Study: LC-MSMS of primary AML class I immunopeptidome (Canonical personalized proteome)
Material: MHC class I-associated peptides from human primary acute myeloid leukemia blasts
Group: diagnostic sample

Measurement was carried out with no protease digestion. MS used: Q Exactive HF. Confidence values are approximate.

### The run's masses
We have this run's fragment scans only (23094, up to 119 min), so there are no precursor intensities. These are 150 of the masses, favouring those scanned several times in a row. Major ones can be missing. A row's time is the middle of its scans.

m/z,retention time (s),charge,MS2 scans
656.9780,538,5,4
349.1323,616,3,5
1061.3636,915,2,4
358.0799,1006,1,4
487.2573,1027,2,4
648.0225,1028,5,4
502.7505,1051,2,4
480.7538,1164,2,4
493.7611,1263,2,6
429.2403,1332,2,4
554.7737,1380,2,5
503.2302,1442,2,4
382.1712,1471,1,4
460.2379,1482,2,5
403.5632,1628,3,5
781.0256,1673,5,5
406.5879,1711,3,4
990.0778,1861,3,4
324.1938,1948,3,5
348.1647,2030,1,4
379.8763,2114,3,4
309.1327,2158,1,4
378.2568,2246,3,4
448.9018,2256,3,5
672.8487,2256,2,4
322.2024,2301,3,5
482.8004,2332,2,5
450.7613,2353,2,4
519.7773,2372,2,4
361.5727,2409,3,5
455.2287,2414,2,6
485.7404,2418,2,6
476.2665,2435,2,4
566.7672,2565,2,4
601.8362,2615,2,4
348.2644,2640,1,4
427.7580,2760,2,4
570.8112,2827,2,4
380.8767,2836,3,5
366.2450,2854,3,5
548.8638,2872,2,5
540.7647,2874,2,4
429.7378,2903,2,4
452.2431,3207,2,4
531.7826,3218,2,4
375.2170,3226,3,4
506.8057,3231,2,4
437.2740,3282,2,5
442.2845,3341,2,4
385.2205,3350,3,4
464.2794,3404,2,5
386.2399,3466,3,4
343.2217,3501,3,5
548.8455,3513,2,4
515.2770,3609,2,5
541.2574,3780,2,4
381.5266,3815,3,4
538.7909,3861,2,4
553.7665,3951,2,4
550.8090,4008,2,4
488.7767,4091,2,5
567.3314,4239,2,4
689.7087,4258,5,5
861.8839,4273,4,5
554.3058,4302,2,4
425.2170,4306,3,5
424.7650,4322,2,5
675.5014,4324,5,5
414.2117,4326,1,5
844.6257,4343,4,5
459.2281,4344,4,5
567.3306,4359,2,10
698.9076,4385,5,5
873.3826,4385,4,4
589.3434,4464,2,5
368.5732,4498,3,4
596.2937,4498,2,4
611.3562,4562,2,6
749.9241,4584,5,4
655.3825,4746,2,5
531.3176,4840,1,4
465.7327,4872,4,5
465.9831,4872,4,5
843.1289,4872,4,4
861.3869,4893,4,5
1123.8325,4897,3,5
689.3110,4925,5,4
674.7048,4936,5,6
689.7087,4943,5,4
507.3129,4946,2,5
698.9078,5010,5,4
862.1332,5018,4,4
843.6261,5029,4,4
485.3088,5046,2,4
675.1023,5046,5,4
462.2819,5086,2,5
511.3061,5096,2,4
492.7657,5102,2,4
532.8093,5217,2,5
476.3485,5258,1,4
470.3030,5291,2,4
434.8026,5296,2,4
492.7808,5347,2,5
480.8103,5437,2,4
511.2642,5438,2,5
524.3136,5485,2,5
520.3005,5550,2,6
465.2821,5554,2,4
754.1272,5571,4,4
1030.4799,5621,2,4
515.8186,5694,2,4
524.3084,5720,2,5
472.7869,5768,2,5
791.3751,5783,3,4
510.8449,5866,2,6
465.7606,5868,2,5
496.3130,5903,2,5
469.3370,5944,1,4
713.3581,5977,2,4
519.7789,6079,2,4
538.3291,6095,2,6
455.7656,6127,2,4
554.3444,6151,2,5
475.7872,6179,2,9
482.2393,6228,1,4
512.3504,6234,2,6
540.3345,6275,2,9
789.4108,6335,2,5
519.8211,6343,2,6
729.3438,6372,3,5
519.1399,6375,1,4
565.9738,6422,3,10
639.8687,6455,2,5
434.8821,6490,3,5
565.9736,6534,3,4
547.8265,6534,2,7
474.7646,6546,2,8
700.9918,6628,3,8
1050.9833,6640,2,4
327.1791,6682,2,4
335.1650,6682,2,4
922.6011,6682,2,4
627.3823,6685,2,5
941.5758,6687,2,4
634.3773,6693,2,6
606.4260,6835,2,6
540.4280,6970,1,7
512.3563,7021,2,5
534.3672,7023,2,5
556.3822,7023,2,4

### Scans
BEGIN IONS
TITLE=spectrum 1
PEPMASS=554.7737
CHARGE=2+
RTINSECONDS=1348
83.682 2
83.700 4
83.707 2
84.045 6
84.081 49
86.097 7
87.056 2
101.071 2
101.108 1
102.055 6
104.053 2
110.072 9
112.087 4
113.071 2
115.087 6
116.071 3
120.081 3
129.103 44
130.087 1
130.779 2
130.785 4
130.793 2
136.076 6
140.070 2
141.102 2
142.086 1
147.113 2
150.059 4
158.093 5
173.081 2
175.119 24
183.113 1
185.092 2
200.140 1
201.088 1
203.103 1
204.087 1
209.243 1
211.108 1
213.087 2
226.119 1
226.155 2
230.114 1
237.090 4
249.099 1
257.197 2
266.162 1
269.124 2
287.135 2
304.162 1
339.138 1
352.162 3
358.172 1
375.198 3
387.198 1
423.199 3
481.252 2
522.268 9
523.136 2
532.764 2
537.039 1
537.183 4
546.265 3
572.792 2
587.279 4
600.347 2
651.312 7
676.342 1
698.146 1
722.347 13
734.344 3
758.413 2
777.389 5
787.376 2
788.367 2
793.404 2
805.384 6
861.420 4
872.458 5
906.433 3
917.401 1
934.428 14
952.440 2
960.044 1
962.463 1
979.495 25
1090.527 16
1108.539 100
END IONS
Identified fragments: 175.12 = y1 +R, 304.16 = y2 +E, 375.20 = y3 +A, 522.27 = y4 +F, 651.31 = y5 +E, 722.35 = y6 +A, 979.50 = y8 +TR, 387.20 = b3 +ETR, 587.28 = b5 +AE, 734.34 = b6 +F, 805.38 = b7 +A, 934.43 = b8 +E, 158.09 = y1-NH3, 287.14 = y2-NH3, 358.17 = y3-NH3, 861.42 = y7-NH3, 962.46 = y8-NH3, 213.09 = b2-H2O, 787.38 = b7-H2O, 917.40 = b8-NH3, 102.06 = a1, 203.10 = a2, 777.39 = a7, 906.43 = a8, 546.27 = precursor-NH3++, 1108.54 = precursor, 84.05 = Imm-E-H2O, 112.09 = Imm-R-NH3, 120.08 = Imm-F
First choice: ETRAEFAER
Posterior probability: 99%
From: Tropomyosin alpha-4 chain (TPM4, P67936) (or a close relative)

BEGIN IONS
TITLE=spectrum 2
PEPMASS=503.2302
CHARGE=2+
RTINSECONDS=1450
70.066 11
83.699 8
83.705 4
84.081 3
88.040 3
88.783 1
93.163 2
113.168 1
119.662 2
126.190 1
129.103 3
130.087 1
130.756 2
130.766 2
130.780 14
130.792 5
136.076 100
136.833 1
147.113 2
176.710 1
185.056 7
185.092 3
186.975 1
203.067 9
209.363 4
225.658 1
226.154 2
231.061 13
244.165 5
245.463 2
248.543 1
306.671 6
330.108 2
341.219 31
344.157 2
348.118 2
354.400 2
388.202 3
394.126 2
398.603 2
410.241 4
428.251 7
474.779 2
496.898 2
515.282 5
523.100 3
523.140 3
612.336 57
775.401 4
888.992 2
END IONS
Identified fragments: 147.11 = y1 +K, 244.17 = y2 +P, 341.22 = y3 +P, 428.25 = y4 +S, 515.28 = y5 +S, 612.34 = y6 +P, 306.67 = y6++, 775.40 = y7 +Y, 388.20 = y7++, 231.06 = b2 +DD, 394.13 = b3 +Y, 129.10 = y1-H2O, 130.09 = y1-NH3, 226.15 = y2-H2O, 410.24 = y4-H2O, 88.04 = a1, 203.07 = a2, 185.09 = int PS, 70.07 = Imm-P, 84.08 = Imm-K-NH3, 136.08 = Imm-Y
First choice: DDYPSSPPK
Posterior probability: 99%
From: SUMO-conjugating enzyme UBC9 (UBE2I, P63279)

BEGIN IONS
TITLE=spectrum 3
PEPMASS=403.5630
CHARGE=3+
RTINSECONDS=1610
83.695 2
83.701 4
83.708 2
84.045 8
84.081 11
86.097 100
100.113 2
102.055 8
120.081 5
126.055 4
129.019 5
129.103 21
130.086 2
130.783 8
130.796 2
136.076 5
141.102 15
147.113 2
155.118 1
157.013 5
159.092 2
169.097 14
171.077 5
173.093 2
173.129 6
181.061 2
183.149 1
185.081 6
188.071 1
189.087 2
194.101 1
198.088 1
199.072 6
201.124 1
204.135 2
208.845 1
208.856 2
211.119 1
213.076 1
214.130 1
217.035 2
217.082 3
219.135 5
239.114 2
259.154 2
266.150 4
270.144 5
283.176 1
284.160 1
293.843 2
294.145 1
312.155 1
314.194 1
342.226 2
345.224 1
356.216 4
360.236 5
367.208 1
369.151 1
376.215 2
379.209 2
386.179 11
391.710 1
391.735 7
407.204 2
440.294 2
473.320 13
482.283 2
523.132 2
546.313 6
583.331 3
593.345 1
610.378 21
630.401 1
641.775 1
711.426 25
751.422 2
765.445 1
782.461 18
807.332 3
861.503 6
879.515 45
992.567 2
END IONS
Identified fragments: 147.11 = y1 +K, 204.14 = y2 +G, 360.24 = y3 +R, 473.32 = y4 +I, 610.38 = y5 +H, 711.43 = y6 +T, 356.22 = y6++, 782.46 = y7 +A, 391.74 = y7++, 879.52 = y8 +P, 293.84 = y8+++, 217.08 = b2 +ES, 129.10 = y1-H2O, 130.09 = y1-NH3, 342.23 = y3-H2O, 861.50 = y8-H2O, 199.07 = b2-H2O, 312.16 = b3-H2O, 102.06 = a1, 189.09 = a2, 141.10 = int PA-CO, 169.10 = int PA, 173.09 = int AT, 173.13 = int SL-CO, 201.12 = int SL, 211.12 = int TH-CO, 214.13 = int RG, 239.11 = int TH, 270.14 = int PAT, 407.20 = int PATH, 84.05 = Imm-E-H2O, 84.08 = Imm-K-NH3, 86.10 = Imm-L/I
First choice: ESLPATHIRGK
Posterior probability: 99%
From: Metastasis-associated protein MTA2 (MTA2, O94776) (or a close relative)

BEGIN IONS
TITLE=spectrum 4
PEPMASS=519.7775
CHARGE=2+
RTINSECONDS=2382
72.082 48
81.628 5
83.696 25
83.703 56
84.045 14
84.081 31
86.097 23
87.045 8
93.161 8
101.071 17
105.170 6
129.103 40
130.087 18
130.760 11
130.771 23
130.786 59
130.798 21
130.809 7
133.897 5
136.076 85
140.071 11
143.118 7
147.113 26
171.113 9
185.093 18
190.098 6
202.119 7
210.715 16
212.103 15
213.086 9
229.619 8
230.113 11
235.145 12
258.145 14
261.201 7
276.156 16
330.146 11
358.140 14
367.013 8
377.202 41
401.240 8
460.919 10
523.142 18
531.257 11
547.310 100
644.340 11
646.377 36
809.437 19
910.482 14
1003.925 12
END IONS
Identified fragments: 147.11 = y1 +K, 276.16 = y2 +E, 377.20 = y3 +T, 547.31 = y5 +GI, 646.38 = y6 +V, 809.44 = y7 +Y, 910.48 = y8 +T, 230.11 = b2 +QT, 129.10 = y1-H2O, 130.09 = y1-NH3, 258.15 = y2-H2O, 212.10 = b2-H2O, 213.09 = b2-NH3, 531.26 = b5-H2O, 644.34 = b6-H2O, 101.07 = a1, 202.12 = a2, 143.12 = int GI-CO, 171.11 = int GI, 72.08 = Imm-V, 84.05 = Imm-E-H2O, 84.08 = Imm-K-NH3, 86.10 = Imm-L/I, 136.08 = Imm-Y
First choice: QTYVGITEK
Posterior probability: 99%
From: U5 small nuclear ribonucleoprotein 200 kDa helicase (SNRNP200, O75643)

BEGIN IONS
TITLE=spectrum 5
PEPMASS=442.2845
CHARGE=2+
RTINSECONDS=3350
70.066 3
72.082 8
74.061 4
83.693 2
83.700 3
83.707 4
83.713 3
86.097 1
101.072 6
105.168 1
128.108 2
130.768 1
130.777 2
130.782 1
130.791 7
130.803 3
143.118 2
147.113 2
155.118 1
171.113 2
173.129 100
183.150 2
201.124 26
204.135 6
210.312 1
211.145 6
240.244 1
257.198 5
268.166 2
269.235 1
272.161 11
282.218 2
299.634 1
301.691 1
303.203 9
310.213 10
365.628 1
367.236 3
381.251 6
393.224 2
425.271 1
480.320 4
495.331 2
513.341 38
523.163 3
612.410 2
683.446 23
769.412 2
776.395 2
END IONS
Identified fragments: 147.11 = y1 +K, 204.14 = y2 +G, 303.20 = y3 +V, 513.34 = y5 +PL, 612.41 = y6 +V, 683.45 = y7 +A, 201.12 = b2 +TV, 272.16 = b3 +A, 74.06 = a1, 173.13 = a2, 143.12 = int VA-CO, 171.11 = int VA, 183.15 = int PL-CO, 211.15 = int PL, 268.17 = int AVP, 310.21 = int VPL, 367.24 = int VAVP, 381.25 = int AVPL, 70.07 = Imm-P, 72.08 = Imm-V, 86.10 = Imm-L/I
First choice: TVAVPLVGK
Posterior probability: 99%
From: Derlin-1 (DERL1, Q9BUN8)

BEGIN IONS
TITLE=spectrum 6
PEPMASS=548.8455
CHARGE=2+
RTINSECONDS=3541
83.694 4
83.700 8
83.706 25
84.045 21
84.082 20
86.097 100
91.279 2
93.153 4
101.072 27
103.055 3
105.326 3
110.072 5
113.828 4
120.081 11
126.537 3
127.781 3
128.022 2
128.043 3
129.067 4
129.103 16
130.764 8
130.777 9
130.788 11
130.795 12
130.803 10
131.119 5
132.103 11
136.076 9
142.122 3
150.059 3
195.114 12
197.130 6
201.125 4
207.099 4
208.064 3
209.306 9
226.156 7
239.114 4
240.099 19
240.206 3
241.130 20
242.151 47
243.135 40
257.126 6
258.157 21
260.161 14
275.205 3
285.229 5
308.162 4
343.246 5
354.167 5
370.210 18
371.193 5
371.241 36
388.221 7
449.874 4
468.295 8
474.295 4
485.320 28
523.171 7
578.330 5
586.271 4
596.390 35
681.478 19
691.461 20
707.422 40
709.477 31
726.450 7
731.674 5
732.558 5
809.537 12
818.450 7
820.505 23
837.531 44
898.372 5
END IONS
Identified fragments: 132.10 = y1 +L, 260.16 = y2 +Q, 388.22 = y3 +Q, 726.45 = y6 +PKI, 258.16 = b2 +TR, 371.24 = b3 +I, 468.30 = b4 +P, 596.39 = b5 +K, 709.48 = b6 +I, 837.53 = b7 +Q, 242.15 = y2-H2O, 243.14 = y2-NH3, 370.21 = y3-H2O, 371.19 = y3-NH3, 241.13 = b2-NH3, 691.46 = b6-H2O, 820.51 = b7-NH3, 474.30 = b8-H2O++, 343.25 = a3, 681.48 = a6, 809.54 = a7, 226.16 = int PK, 257.13 = int QQ, 84.05 = Imm-Q-NH3, 84.08 = Imm-K-NH3, 86.10 = Imm-L/I, 101.07 = Imm-Q
First choice: TRIPKIQQL
Posterior probability: 99%
From: Endoplasmic reticulum chaperone BiP (HSPA5, P11021)

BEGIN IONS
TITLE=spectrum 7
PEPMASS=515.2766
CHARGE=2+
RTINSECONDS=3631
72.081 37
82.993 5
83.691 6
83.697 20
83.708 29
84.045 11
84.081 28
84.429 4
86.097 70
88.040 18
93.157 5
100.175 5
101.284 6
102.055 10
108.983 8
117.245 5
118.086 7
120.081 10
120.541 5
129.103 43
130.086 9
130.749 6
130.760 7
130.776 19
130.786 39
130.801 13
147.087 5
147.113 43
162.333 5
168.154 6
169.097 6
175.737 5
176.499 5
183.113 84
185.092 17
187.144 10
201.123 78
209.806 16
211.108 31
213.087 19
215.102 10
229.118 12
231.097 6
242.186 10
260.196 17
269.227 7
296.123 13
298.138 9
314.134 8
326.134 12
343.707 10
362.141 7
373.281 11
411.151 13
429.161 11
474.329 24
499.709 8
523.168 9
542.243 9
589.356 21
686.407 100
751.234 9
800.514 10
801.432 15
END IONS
Identified fragments: 147.11 = y1 +K, 260.20 = y2 +L, 373.28 = y3 +I, 474.33 = y4 +T, 589.36 = y5 +D, 686.41 = y6 +P, 343.71 = y6++, 801.43 = y7 +D, 229.12 = b2 +EV, 129.10 = y1-H2O, 130.09 = y1-NH3, 242.19 = y2-H2O, 211.11 = b2-H2O, 326.13 = b3-H2O, 102.06 = a1, 201.12 = a2, 185.09 = int DP-CO, 213.09 = int DP, 215.10 = int VD, 296.12 = int PDT-H2O, 314.13 = int PDT, 429.16 = int DPDT, 72.08 = Imm-V, 84.05 = Imm-E-H2O, 84.08 = Imm-K-NH3, 86.10 = Imm-L/I, 88.04 = Imm-D
First choice: EVDPDTILK
Posterior probability: 99%
From: Polymerase delta-interacting protein 3 (POLDIP3, Q9BY77)

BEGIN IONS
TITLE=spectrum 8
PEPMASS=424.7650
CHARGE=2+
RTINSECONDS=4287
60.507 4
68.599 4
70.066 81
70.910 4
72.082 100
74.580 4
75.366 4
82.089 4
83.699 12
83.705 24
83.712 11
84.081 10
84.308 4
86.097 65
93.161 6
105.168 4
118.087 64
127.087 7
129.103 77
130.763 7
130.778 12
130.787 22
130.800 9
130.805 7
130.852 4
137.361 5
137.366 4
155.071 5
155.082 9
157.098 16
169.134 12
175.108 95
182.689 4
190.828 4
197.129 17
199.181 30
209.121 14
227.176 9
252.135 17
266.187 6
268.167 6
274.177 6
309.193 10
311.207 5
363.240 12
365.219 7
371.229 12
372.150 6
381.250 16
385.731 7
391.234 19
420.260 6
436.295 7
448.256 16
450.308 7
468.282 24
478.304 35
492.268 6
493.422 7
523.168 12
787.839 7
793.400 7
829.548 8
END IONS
Identified fragments: 118.09 = y1 +V, 175.11 = y2 +G, 274.18 = y3 +V, 371.23 = y4 +P, 468.28 = y5 +P, 227.18 = b2 +LL, 381.25 = b4 +GP, 478.30 = b5 +P, 157.10 = y2-H2O, 266.19 = b3-H2O, 363.24 = b4-H2O, 199.18 = a2, 450.31 = a5, 127.09 = int GP-CO, 155.08 = int GP, 169.13 = int PV-CO, 197.13 = int PV, 252.14 = int GPP, 268.17 = int LGP, 365.22 = int LGPP, 391.23 = int PPPV, 448.26 = int PPPVG, 70.07 = Imm-P, 72.08 = Imm-V, 86.10 = Imm-L/I
First choice: LLGPPPVGV
Posterior probability: 99%
From: Cip1-interacting zinc finger protein (CIZ1, Q9ULV3)

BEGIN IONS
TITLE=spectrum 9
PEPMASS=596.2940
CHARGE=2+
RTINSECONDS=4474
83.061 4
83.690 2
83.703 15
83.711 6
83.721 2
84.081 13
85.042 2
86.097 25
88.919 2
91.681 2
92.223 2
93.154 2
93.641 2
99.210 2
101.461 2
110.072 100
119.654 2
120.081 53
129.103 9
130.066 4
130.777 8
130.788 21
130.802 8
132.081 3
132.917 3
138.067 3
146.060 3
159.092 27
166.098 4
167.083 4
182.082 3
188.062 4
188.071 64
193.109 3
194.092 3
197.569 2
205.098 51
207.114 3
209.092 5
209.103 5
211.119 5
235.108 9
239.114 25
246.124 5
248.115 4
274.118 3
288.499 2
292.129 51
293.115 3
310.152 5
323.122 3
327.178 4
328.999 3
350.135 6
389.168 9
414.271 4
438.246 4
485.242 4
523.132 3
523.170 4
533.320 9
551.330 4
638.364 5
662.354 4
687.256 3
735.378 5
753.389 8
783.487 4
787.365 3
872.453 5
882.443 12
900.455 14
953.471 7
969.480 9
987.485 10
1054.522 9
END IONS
Identified fragments: 205.10 = y1 +W, 292.13 = y2 +S, 882.44 = y7, 953.47 = y8 +A, 1054.52 = y9 +T, 239.11 = b2 +HT, 310.15 = b3 +A, 438.25 = b4 +K, 551.33 = b5 +I, 638.36 = b6 +S, 753.39 = b7 +D, 900.46 = b8 +F, 987.49 = b9 +S, 274.12 = y2-H2O, 533.32 = b5-H2O, 735.38 = b7-H2O, 969.48 = b9-H2O, 485.24 = b9-H2O++, 211.12 = a2, 207.11 = int FS-CO, 235.11 = int FS, 350.14 = int SDF, 414.27 = int TAKI, 84.08 = Imm-K-NH3, 86.10 = Imm-L/I, 110.07 = Imm-H, 120.08 = Imm-F, 159.09 = Imm-W
First choice: HTAKISDFSW
Posterior probability: 99%
From: Histone-binding protein RBBP4 (RBBP4, Q09028) (or a close relative)

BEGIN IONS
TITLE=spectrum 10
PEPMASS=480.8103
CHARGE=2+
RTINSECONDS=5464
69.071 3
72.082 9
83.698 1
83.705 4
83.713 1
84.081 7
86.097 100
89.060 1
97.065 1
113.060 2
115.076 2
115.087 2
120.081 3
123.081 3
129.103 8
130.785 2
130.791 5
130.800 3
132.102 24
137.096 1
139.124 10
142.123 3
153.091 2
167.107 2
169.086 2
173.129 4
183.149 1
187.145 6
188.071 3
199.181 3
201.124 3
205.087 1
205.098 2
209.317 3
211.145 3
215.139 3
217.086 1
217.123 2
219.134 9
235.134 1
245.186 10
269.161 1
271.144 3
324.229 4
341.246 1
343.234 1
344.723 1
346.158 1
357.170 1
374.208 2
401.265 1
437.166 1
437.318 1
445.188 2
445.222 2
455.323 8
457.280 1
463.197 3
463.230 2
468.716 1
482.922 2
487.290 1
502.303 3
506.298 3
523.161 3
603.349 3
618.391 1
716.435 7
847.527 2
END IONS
Identified fragments: 132.10 = y1 +L, 245.19 = y2 +L, 455.32 = y4 +PL, 618.39 = y5 +Y, 847.53 = y7 +TK, 215.14 = b2 +LT, 343.23 = b3 +K, 506.30 = b4 +Y, 603.35 = b5 +P, 716.44 = b6 +L, 187.15 = a2, 183.15 = int PL-CO, 211.15 = int PL, 324.23 = int PLL, 374.21 = int YPL, 487.29 = int YPLL, 502.30 = int KYPL, 84.08 = Imm-K-NH3, 86.10 = Imm-L/I
First choice: LTKYPLLL
Posterior probability: 45%
Alternatives: ITKYPLLI, 45%; ITKYPLLL, 10%
Mass alone cannot separate the I and L versions.
From: Rho guanine nucleotide exchange factor 1 (ARHGEF1, Q92888) (or a close relative)

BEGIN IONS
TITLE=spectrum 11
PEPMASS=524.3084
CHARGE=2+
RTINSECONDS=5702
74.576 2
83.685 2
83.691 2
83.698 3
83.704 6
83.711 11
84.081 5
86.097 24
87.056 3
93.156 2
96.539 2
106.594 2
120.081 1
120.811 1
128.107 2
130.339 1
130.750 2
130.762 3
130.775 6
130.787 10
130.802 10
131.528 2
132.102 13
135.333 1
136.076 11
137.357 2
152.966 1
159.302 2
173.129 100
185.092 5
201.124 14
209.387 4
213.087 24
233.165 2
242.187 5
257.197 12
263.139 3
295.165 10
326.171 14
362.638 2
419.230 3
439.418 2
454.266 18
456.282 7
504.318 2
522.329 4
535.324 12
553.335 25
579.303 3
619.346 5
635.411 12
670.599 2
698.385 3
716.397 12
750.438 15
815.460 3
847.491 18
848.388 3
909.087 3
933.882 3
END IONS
Identified fragments: 132.10 = y1 +L, 295.17 = y2 +Y, 522.33 = y4 +KV, 635.41 = y5 +I, 750.44 = y6 +D, 847.49 = y7 +P, 201.12 = b2 +SL, 504.32 = y4-H2O, 173.13 = a2, 185.09 = int PD-CO, 213.09 = int PD, 242.19 = int IK, 263.14 = int VY, 326.17 = int LPD, 454.27 = int PDIK, 456.28 = int DIKV, 553.34 = int PDIKV, 716.40 = int PDIKVY, 84.08 = Imm-K-NH3, 86.10 = Imm-L/I, 136.08 = Imm-Y
First choice: SLPDIKVYL
Posterior probability: 99%
From: Regulator of G-protein signaling 14 (RGS14, O43566)

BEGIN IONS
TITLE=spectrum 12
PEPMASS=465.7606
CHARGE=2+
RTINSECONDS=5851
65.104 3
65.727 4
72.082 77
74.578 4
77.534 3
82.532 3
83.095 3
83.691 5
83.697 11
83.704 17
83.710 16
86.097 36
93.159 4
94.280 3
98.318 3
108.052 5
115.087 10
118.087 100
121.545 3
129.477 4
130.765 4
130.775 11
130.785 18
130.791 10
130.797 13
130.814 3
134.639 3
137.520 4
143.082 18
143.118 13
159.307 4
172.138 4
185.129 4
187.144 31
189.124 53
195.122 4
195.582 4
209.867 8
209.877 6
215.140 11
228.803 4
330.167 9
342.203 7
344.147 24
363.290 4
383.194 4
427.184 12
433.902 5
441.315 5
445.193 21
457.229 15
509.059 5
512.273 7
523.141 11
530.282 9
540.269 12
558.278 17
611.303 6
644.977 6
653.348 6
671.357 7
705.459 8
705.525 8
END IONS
Identified fragments: 118.09 = y1 +V, 189.12 = y2 +A, 215.14 = b2 +TL, 330.17 = b3 +D, 445.19 = b4 +D, 558.28 = b5 +L, 671.36 = b6 +I, 427.18 = b4-H2O, 540.27 = b5-H2O, 653.35 = b6-H2O, 187.14 = a2, 530.28 = a5, 115.09 = int AA-CO, 143.08 = int AA, 185.13 = int IA, 342.20 = int DLI, 344.15 = int LDD, 457.23 = int LDDL, 72.08 = Imm-V, 86.10 = Imm-L/I
First choice: TLDDLIAAV
Posterior probability: 99%
From: Ankyrin repeat and KH domain-containing protein 1 (ANKHD1, Q8IWZ3)

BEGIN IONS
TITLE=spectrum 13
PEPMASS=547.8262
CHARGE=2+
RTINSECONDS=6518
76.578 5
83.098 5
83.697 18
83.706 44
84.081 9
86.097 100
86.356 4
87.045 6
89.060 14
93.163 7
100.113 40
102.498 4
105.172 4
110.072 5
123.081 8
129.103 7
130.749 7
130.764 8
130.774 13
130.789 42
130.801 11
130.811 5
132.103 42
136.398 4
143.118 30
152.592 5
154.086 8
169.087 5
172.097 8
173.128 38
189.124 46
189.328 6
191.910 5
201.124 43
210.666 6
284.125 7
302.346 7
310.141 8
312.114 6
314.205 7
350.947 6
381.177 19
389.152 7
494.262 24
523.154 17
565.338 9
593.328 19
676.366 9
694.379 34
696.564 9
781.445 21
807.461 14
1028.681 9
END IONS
Identified fragments: 132.10 = y1 +L, 189.12 = y2 +G, 781.45 = y8, 201.12 = b2 +SL, 314.21 = b3 +L, 694.38 = b7, 807.46 = b8 +L, 676.37 = b7-H2O, 173.13 = a2, 284.13 = int PDA, 310.14 = int PPD, 381.18 = int PPDA, 494.26 = int PPDAL, 593.33 = int PPDALV, 86.10 = Imm-L/I
First choice: SLLPPDALVGL
Posterior probability: 99%
From: Protein transport protein Sec23B (SEC23B, Q15437)

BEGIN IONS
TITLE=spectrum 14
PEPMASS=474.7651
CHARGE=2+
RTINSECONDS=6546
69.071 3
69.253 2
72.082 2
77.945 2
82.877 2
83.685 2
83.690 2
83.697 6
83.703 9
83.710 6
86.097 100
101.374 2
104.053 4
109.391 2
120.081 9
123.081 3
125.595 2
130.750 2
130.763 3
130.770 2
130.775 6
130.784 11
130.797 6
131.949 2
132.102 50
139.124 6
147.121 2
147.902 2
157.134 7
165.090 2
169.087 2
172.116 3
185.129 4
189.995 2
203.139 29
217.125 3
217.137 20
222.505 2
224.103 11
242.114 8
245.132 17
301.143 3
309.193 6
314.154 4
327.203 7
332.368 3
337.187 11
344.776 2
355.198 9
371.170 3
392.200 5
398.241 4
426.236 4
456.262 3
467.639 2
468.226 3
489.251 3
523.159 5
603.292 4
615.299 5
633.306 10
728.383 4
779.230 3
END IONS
Identified fragments: 132.10 = y1 +L, 203.14 = y2 +A, 245.13 = b2 +ML, 392.20 = b3 +F, 489.25 = b4 +P, 633.31 = b6 +GS, 185.13 = y2-H2O, 615.30 = b6-H2O, 728.38 = b7-H2O, 217.14 = a2, 224.10 = int PGS-H2O, 242.11 = int PGS, 355.20 = int PGSI, 426.24 = int PGSIA, 86.10 = Imm-L/I, 104.05 = Imm-M, 120.08 = Imm-F
First choice: MLFPGSIAL
Posterior probability: 99%
From: Microtubule-associated protein RP/EB family member 1 (MAPRE1, Q15691)

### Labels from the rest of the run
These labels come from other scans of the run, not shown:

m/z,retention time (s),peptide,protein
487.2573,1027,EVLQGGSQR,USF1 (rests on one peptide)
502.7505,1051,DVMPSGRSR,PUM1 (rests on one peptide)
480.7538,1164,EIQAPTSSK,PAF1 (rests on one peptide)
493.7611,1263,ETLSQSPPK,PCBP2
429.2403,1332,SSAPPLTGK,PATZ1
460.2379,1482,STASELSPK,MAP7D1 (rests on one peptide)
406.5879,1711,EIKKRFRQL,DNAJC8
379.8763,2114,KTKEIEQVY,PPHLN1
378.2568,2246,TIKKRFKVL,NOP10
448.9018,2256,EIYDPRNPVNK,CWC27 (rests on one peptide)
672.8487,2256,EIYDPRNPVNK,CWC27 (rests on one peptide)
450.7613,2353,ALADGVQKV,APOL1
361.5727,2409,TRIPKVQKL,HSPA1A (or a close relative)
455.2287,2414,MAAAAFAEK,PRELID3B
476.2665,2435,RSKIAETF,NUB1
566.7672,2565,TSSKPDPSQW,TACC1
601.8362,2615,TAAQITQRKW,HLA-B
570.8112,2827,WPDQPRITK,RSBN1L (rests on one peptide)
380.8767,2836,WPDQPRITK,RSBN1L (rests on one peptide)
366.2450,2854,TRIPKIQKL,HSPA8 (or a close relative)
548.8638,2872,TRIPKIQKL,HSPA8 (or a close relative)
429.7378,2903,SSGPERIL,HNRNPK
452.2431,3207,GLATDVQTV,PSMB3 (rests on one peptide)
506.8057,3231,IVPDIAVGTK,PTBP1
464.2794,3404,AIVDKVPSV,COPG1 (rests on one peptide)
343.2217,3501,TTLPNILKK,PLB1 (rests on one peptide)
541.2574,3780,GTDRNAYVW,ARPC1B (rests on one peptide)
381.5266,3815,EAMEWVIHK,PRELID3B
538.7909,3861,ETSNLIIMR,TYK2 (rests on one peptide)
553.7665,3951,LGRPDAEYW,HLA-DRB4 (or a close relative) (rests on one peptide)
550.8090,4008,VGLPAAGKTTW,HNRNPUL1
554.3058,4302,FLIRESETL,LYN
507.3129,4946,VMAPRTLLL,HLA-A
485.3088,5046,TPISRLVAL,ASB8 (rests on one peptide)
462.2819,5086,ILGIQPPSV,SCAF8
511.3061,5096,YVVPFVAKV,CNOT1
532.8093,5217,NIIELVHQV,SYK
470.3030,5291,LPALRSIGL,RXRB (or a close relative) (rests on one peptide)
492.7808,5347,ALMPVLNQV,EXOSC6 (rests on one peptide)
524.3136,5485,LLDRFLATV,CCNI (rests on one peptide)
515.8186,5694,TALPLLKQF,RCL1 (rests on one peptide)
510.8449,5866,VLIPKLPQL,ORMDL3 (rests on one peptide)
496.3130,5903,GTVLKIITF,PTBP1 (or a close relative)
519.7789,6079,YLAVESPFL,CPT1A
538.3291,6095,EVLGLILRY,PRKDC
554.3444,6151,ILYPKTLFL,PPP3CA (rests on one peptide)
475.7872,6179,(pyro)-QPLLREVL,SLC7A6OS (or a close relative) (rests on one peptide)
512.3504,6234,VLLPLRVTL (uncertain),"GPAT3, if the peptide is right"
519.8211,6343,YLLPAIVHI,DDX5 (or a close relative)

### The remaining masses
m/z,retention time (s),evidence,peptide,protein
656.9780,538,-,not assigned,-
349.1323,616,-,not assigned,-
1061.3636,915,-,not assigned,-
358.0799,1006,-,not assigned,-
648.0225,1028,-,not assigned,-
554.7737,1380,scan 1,ETRAEFAER,TPM4 (or a close relative)
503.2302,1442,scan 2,DDYPSSPPK,UBE2I
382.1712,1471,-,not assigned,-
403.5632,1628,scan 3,ESLPATHIRGK,MTA2 (or a close relative)
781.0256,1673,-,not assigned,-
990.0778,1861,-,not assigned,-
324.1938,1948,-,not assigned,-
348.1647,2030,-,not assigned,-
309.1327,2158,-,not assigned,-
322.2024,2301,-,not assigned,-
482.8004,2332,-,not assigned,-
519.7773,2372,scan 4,QTYVGITEK,SNRNP200
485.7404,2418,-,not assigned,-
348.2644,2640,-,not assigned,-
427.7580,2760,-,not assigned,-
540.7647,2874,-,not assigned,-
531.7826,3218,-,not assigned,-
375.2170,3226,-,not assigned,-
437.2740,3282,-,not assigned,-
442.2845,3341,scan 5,TVAVPLVGK,DERL1
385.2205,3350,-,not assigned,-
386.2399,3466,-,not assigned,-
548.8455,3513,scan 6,TRIPKIQQL,HSPA5
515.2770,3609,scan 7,EVDPDTILK,POLDIP3
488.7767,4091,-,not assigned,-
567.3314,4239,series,"likely an ethoxylated polymer, in a series with steps of C2H4O",-
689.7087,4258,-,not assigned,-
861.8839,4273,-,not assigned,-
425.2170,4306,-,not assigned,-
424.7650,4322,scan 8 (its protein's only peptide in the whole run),LLGPPPVGV,CIZ1 (rests on one peptide)
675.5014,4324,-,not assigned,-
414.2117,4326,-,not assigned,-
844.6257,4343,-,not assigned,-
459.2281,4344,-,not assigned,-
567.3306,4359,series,"likely an ethoxylated polymer, in a series with steps of C2H4O",-
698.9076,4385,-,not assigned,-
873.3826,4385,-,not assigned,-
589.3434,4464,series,"likely an ethoxylated polymer, in a series with steps of C2H4O",-
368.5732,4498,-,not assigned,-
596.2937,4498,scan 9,HTAKISDFSW,RBBP4 (or a close relative)
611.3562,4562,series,"likely an ethoxylated polymer, in a series with steps of C2H4O",-
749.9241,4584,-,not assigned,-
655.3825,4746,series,"likely an ethoxylated polymer, in a series with steps of C2H4O",-
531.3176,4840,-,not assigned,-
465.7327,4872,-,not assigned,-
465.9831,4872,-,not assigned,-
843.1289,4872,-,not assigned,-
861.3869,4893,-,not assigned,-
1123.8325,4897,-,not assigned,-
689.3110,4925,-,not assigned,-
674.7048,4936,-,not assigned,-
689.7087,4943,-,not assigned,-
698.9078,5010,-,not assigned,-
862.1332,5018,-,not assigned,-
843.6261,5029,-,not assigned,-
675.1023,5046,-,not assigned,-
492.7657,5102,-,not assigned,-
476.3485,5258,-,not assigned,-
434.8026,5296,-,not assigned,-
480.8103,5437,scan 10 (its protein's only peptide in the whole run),LTKYPLLL (I or L uncertain),ARHGEF1 (or a close relative) (rests on one peptide)
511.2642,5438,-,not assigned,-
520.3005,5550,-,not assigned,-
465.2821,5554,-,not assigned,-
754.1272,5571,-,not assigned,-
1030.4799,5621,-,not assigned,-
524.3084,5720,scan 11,SLPDIKVYL,RGS14
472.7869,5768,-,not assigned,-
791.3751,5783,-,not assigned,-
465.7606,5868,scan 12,TLDDLIAAV,ANKHD1
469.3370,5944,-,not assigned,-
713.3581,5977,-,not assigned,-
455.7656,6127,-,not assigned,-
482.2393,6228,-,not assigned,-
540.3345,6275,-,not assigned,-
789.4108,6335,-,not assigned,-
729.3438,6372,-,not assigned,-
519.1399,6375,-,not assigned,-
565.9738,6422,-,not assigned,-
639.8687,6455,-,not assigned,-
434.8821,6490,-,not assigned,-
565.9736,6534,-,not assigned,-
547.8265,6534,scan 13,SLLPPDALVGL,SEC23B
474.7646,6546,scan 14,MLFPGSIAL,MAPRE1
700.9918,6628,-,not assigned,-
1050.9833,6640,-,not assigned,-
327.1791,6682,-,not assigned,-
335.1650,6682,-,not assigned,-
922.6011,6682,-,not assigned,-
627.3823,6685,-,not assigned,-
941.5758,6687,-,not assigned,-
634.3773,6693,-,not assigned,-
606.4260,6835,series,"likely an ethoxylated polymer, in a series with steps of C2H4O",-
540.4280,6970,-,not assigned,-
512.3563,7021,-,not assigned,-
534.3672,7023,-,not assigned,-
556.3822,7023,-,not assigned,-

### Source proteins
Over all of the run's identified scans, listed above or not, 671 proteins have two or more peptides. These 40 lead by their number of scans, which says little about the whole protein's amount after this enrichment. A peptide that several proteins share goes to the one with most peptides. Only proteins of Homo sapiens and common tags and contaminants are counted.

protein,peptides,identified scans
"HLA class I histocompatibility antigen, B alpha chain (HLA-B, P01889)",7,24
"Vimentin (VIM, P08670)",14,20
"Talin-1 (TLN1, Q9Y490)",13,18
"Thioredoxin-interacting protein (TXNIP, Q9H3M7)",7,17
"PRELI domain containing protein 3B (PRELID3B, Q9Y3B1)",3,16
"Neuroblast differentiation-associated protein AHNAK (AHNAK, Q09666)",14,15
"Microtubule-actin cross-linking factor 1, isoforms 1/2/3/4/5 (MACF1, Q9UPN3)",11,14
"Pre-mRNA-processing-splicing factor 8 (PRPF8, Q6P2Q9)",9,14
"Hemoglobin subunit beta (HBB, P68871)",4,14
"Heat shock cognate 71 kDa protein (HSPA8, P11142)",7,13
"Hemoglobin subunit alpha (HBA1, P69905)",6,13
"Ubiquitin carboxyl-terminal hydrolase 11 (USP11, P51784)",6,13
"Heterogeneous nuclear ribonucleoprotein K (HNRNPK, P61978)",5,13
"Histone H2B type 1-K (H2BC12, O60814) (or a close relative)",8,12
"DNA-dependent protein kinase catalytic subunit (PRKDC, P78527)",7,12
"Replication protein A 70 kDa DNA-binding subunit (RPA1, P27694)",6,12
"Filamin-A (FLNA, P21333)",6,12
"Myosin-9 (MYH9, P35579)",9,11
"Structural maintenance of chromosomes protein 4 (SMC4, Q9NTJ3)",8,10
"Heat shock protein HSP 90-beta (HSP90AB1, P08238)",7,10
"BOS complex subunit NOMO1 (NOMO1, Q15155) (or a close relative)",6,10
"Tyrosine-protein kinase JAK1 (JAK1, P23458)",6,10
"Metastasis-associated protein MTA2 (MTA2, O94776)",3,10
"X-ray repair cross-complementing protein 5 (XRCC5, P13010)",8,9
"Spectrin alpha chain, non-erythrocytic 1 (SPTAN1, Q13813)",8,9
"Nucleolin (NCL, P19338)",7,9
"Protein mono-ADP-ribosyltransferase PARP14 (PARP14, Q460N5)",6,9
"Engulfment and cell motility protein 1 (ELMO1, Q92556)",6,9
"U5 small nuclear ribonucleoprotein 200 kDa helicase (SNRNP200, O75643)",6,9
"Histone H4 (H4C1, P62805)",5,9
"Transformation/transcription domain-associated protein (TRRAP, Q9Y4A5)",5,9
"Protein SET (SET, Q01105)",4,9
"Chloride intracellular channel protein 1 (CLIC1, O00299)",4,9
"Probable ATP-dependent RNA helicase DDX5 (DDX5, P17844)",4,9
"Heterogeneous nuclear ribonucleoproteins A2/B1 (HNRNPA2B1, P22626)",4,9
"Gamma-interferon-inducible protein 16 (IFI16, Q16666)",4,9
"Cytochrome c oxidase subunit 2 (MT-CO2, P00403)",3,9
"Brefeldin A-inhibited guanine nucleotide-exchange protein 1 (ARFGEF1, Q9Y6D6)",3,9
"Polypyrimidine tract-binding protein 1 (PTBP1, P26599)",3,9
"Ras GTPase-activating-like protein IQGAP1 (IQGAP1, P46940)",6,8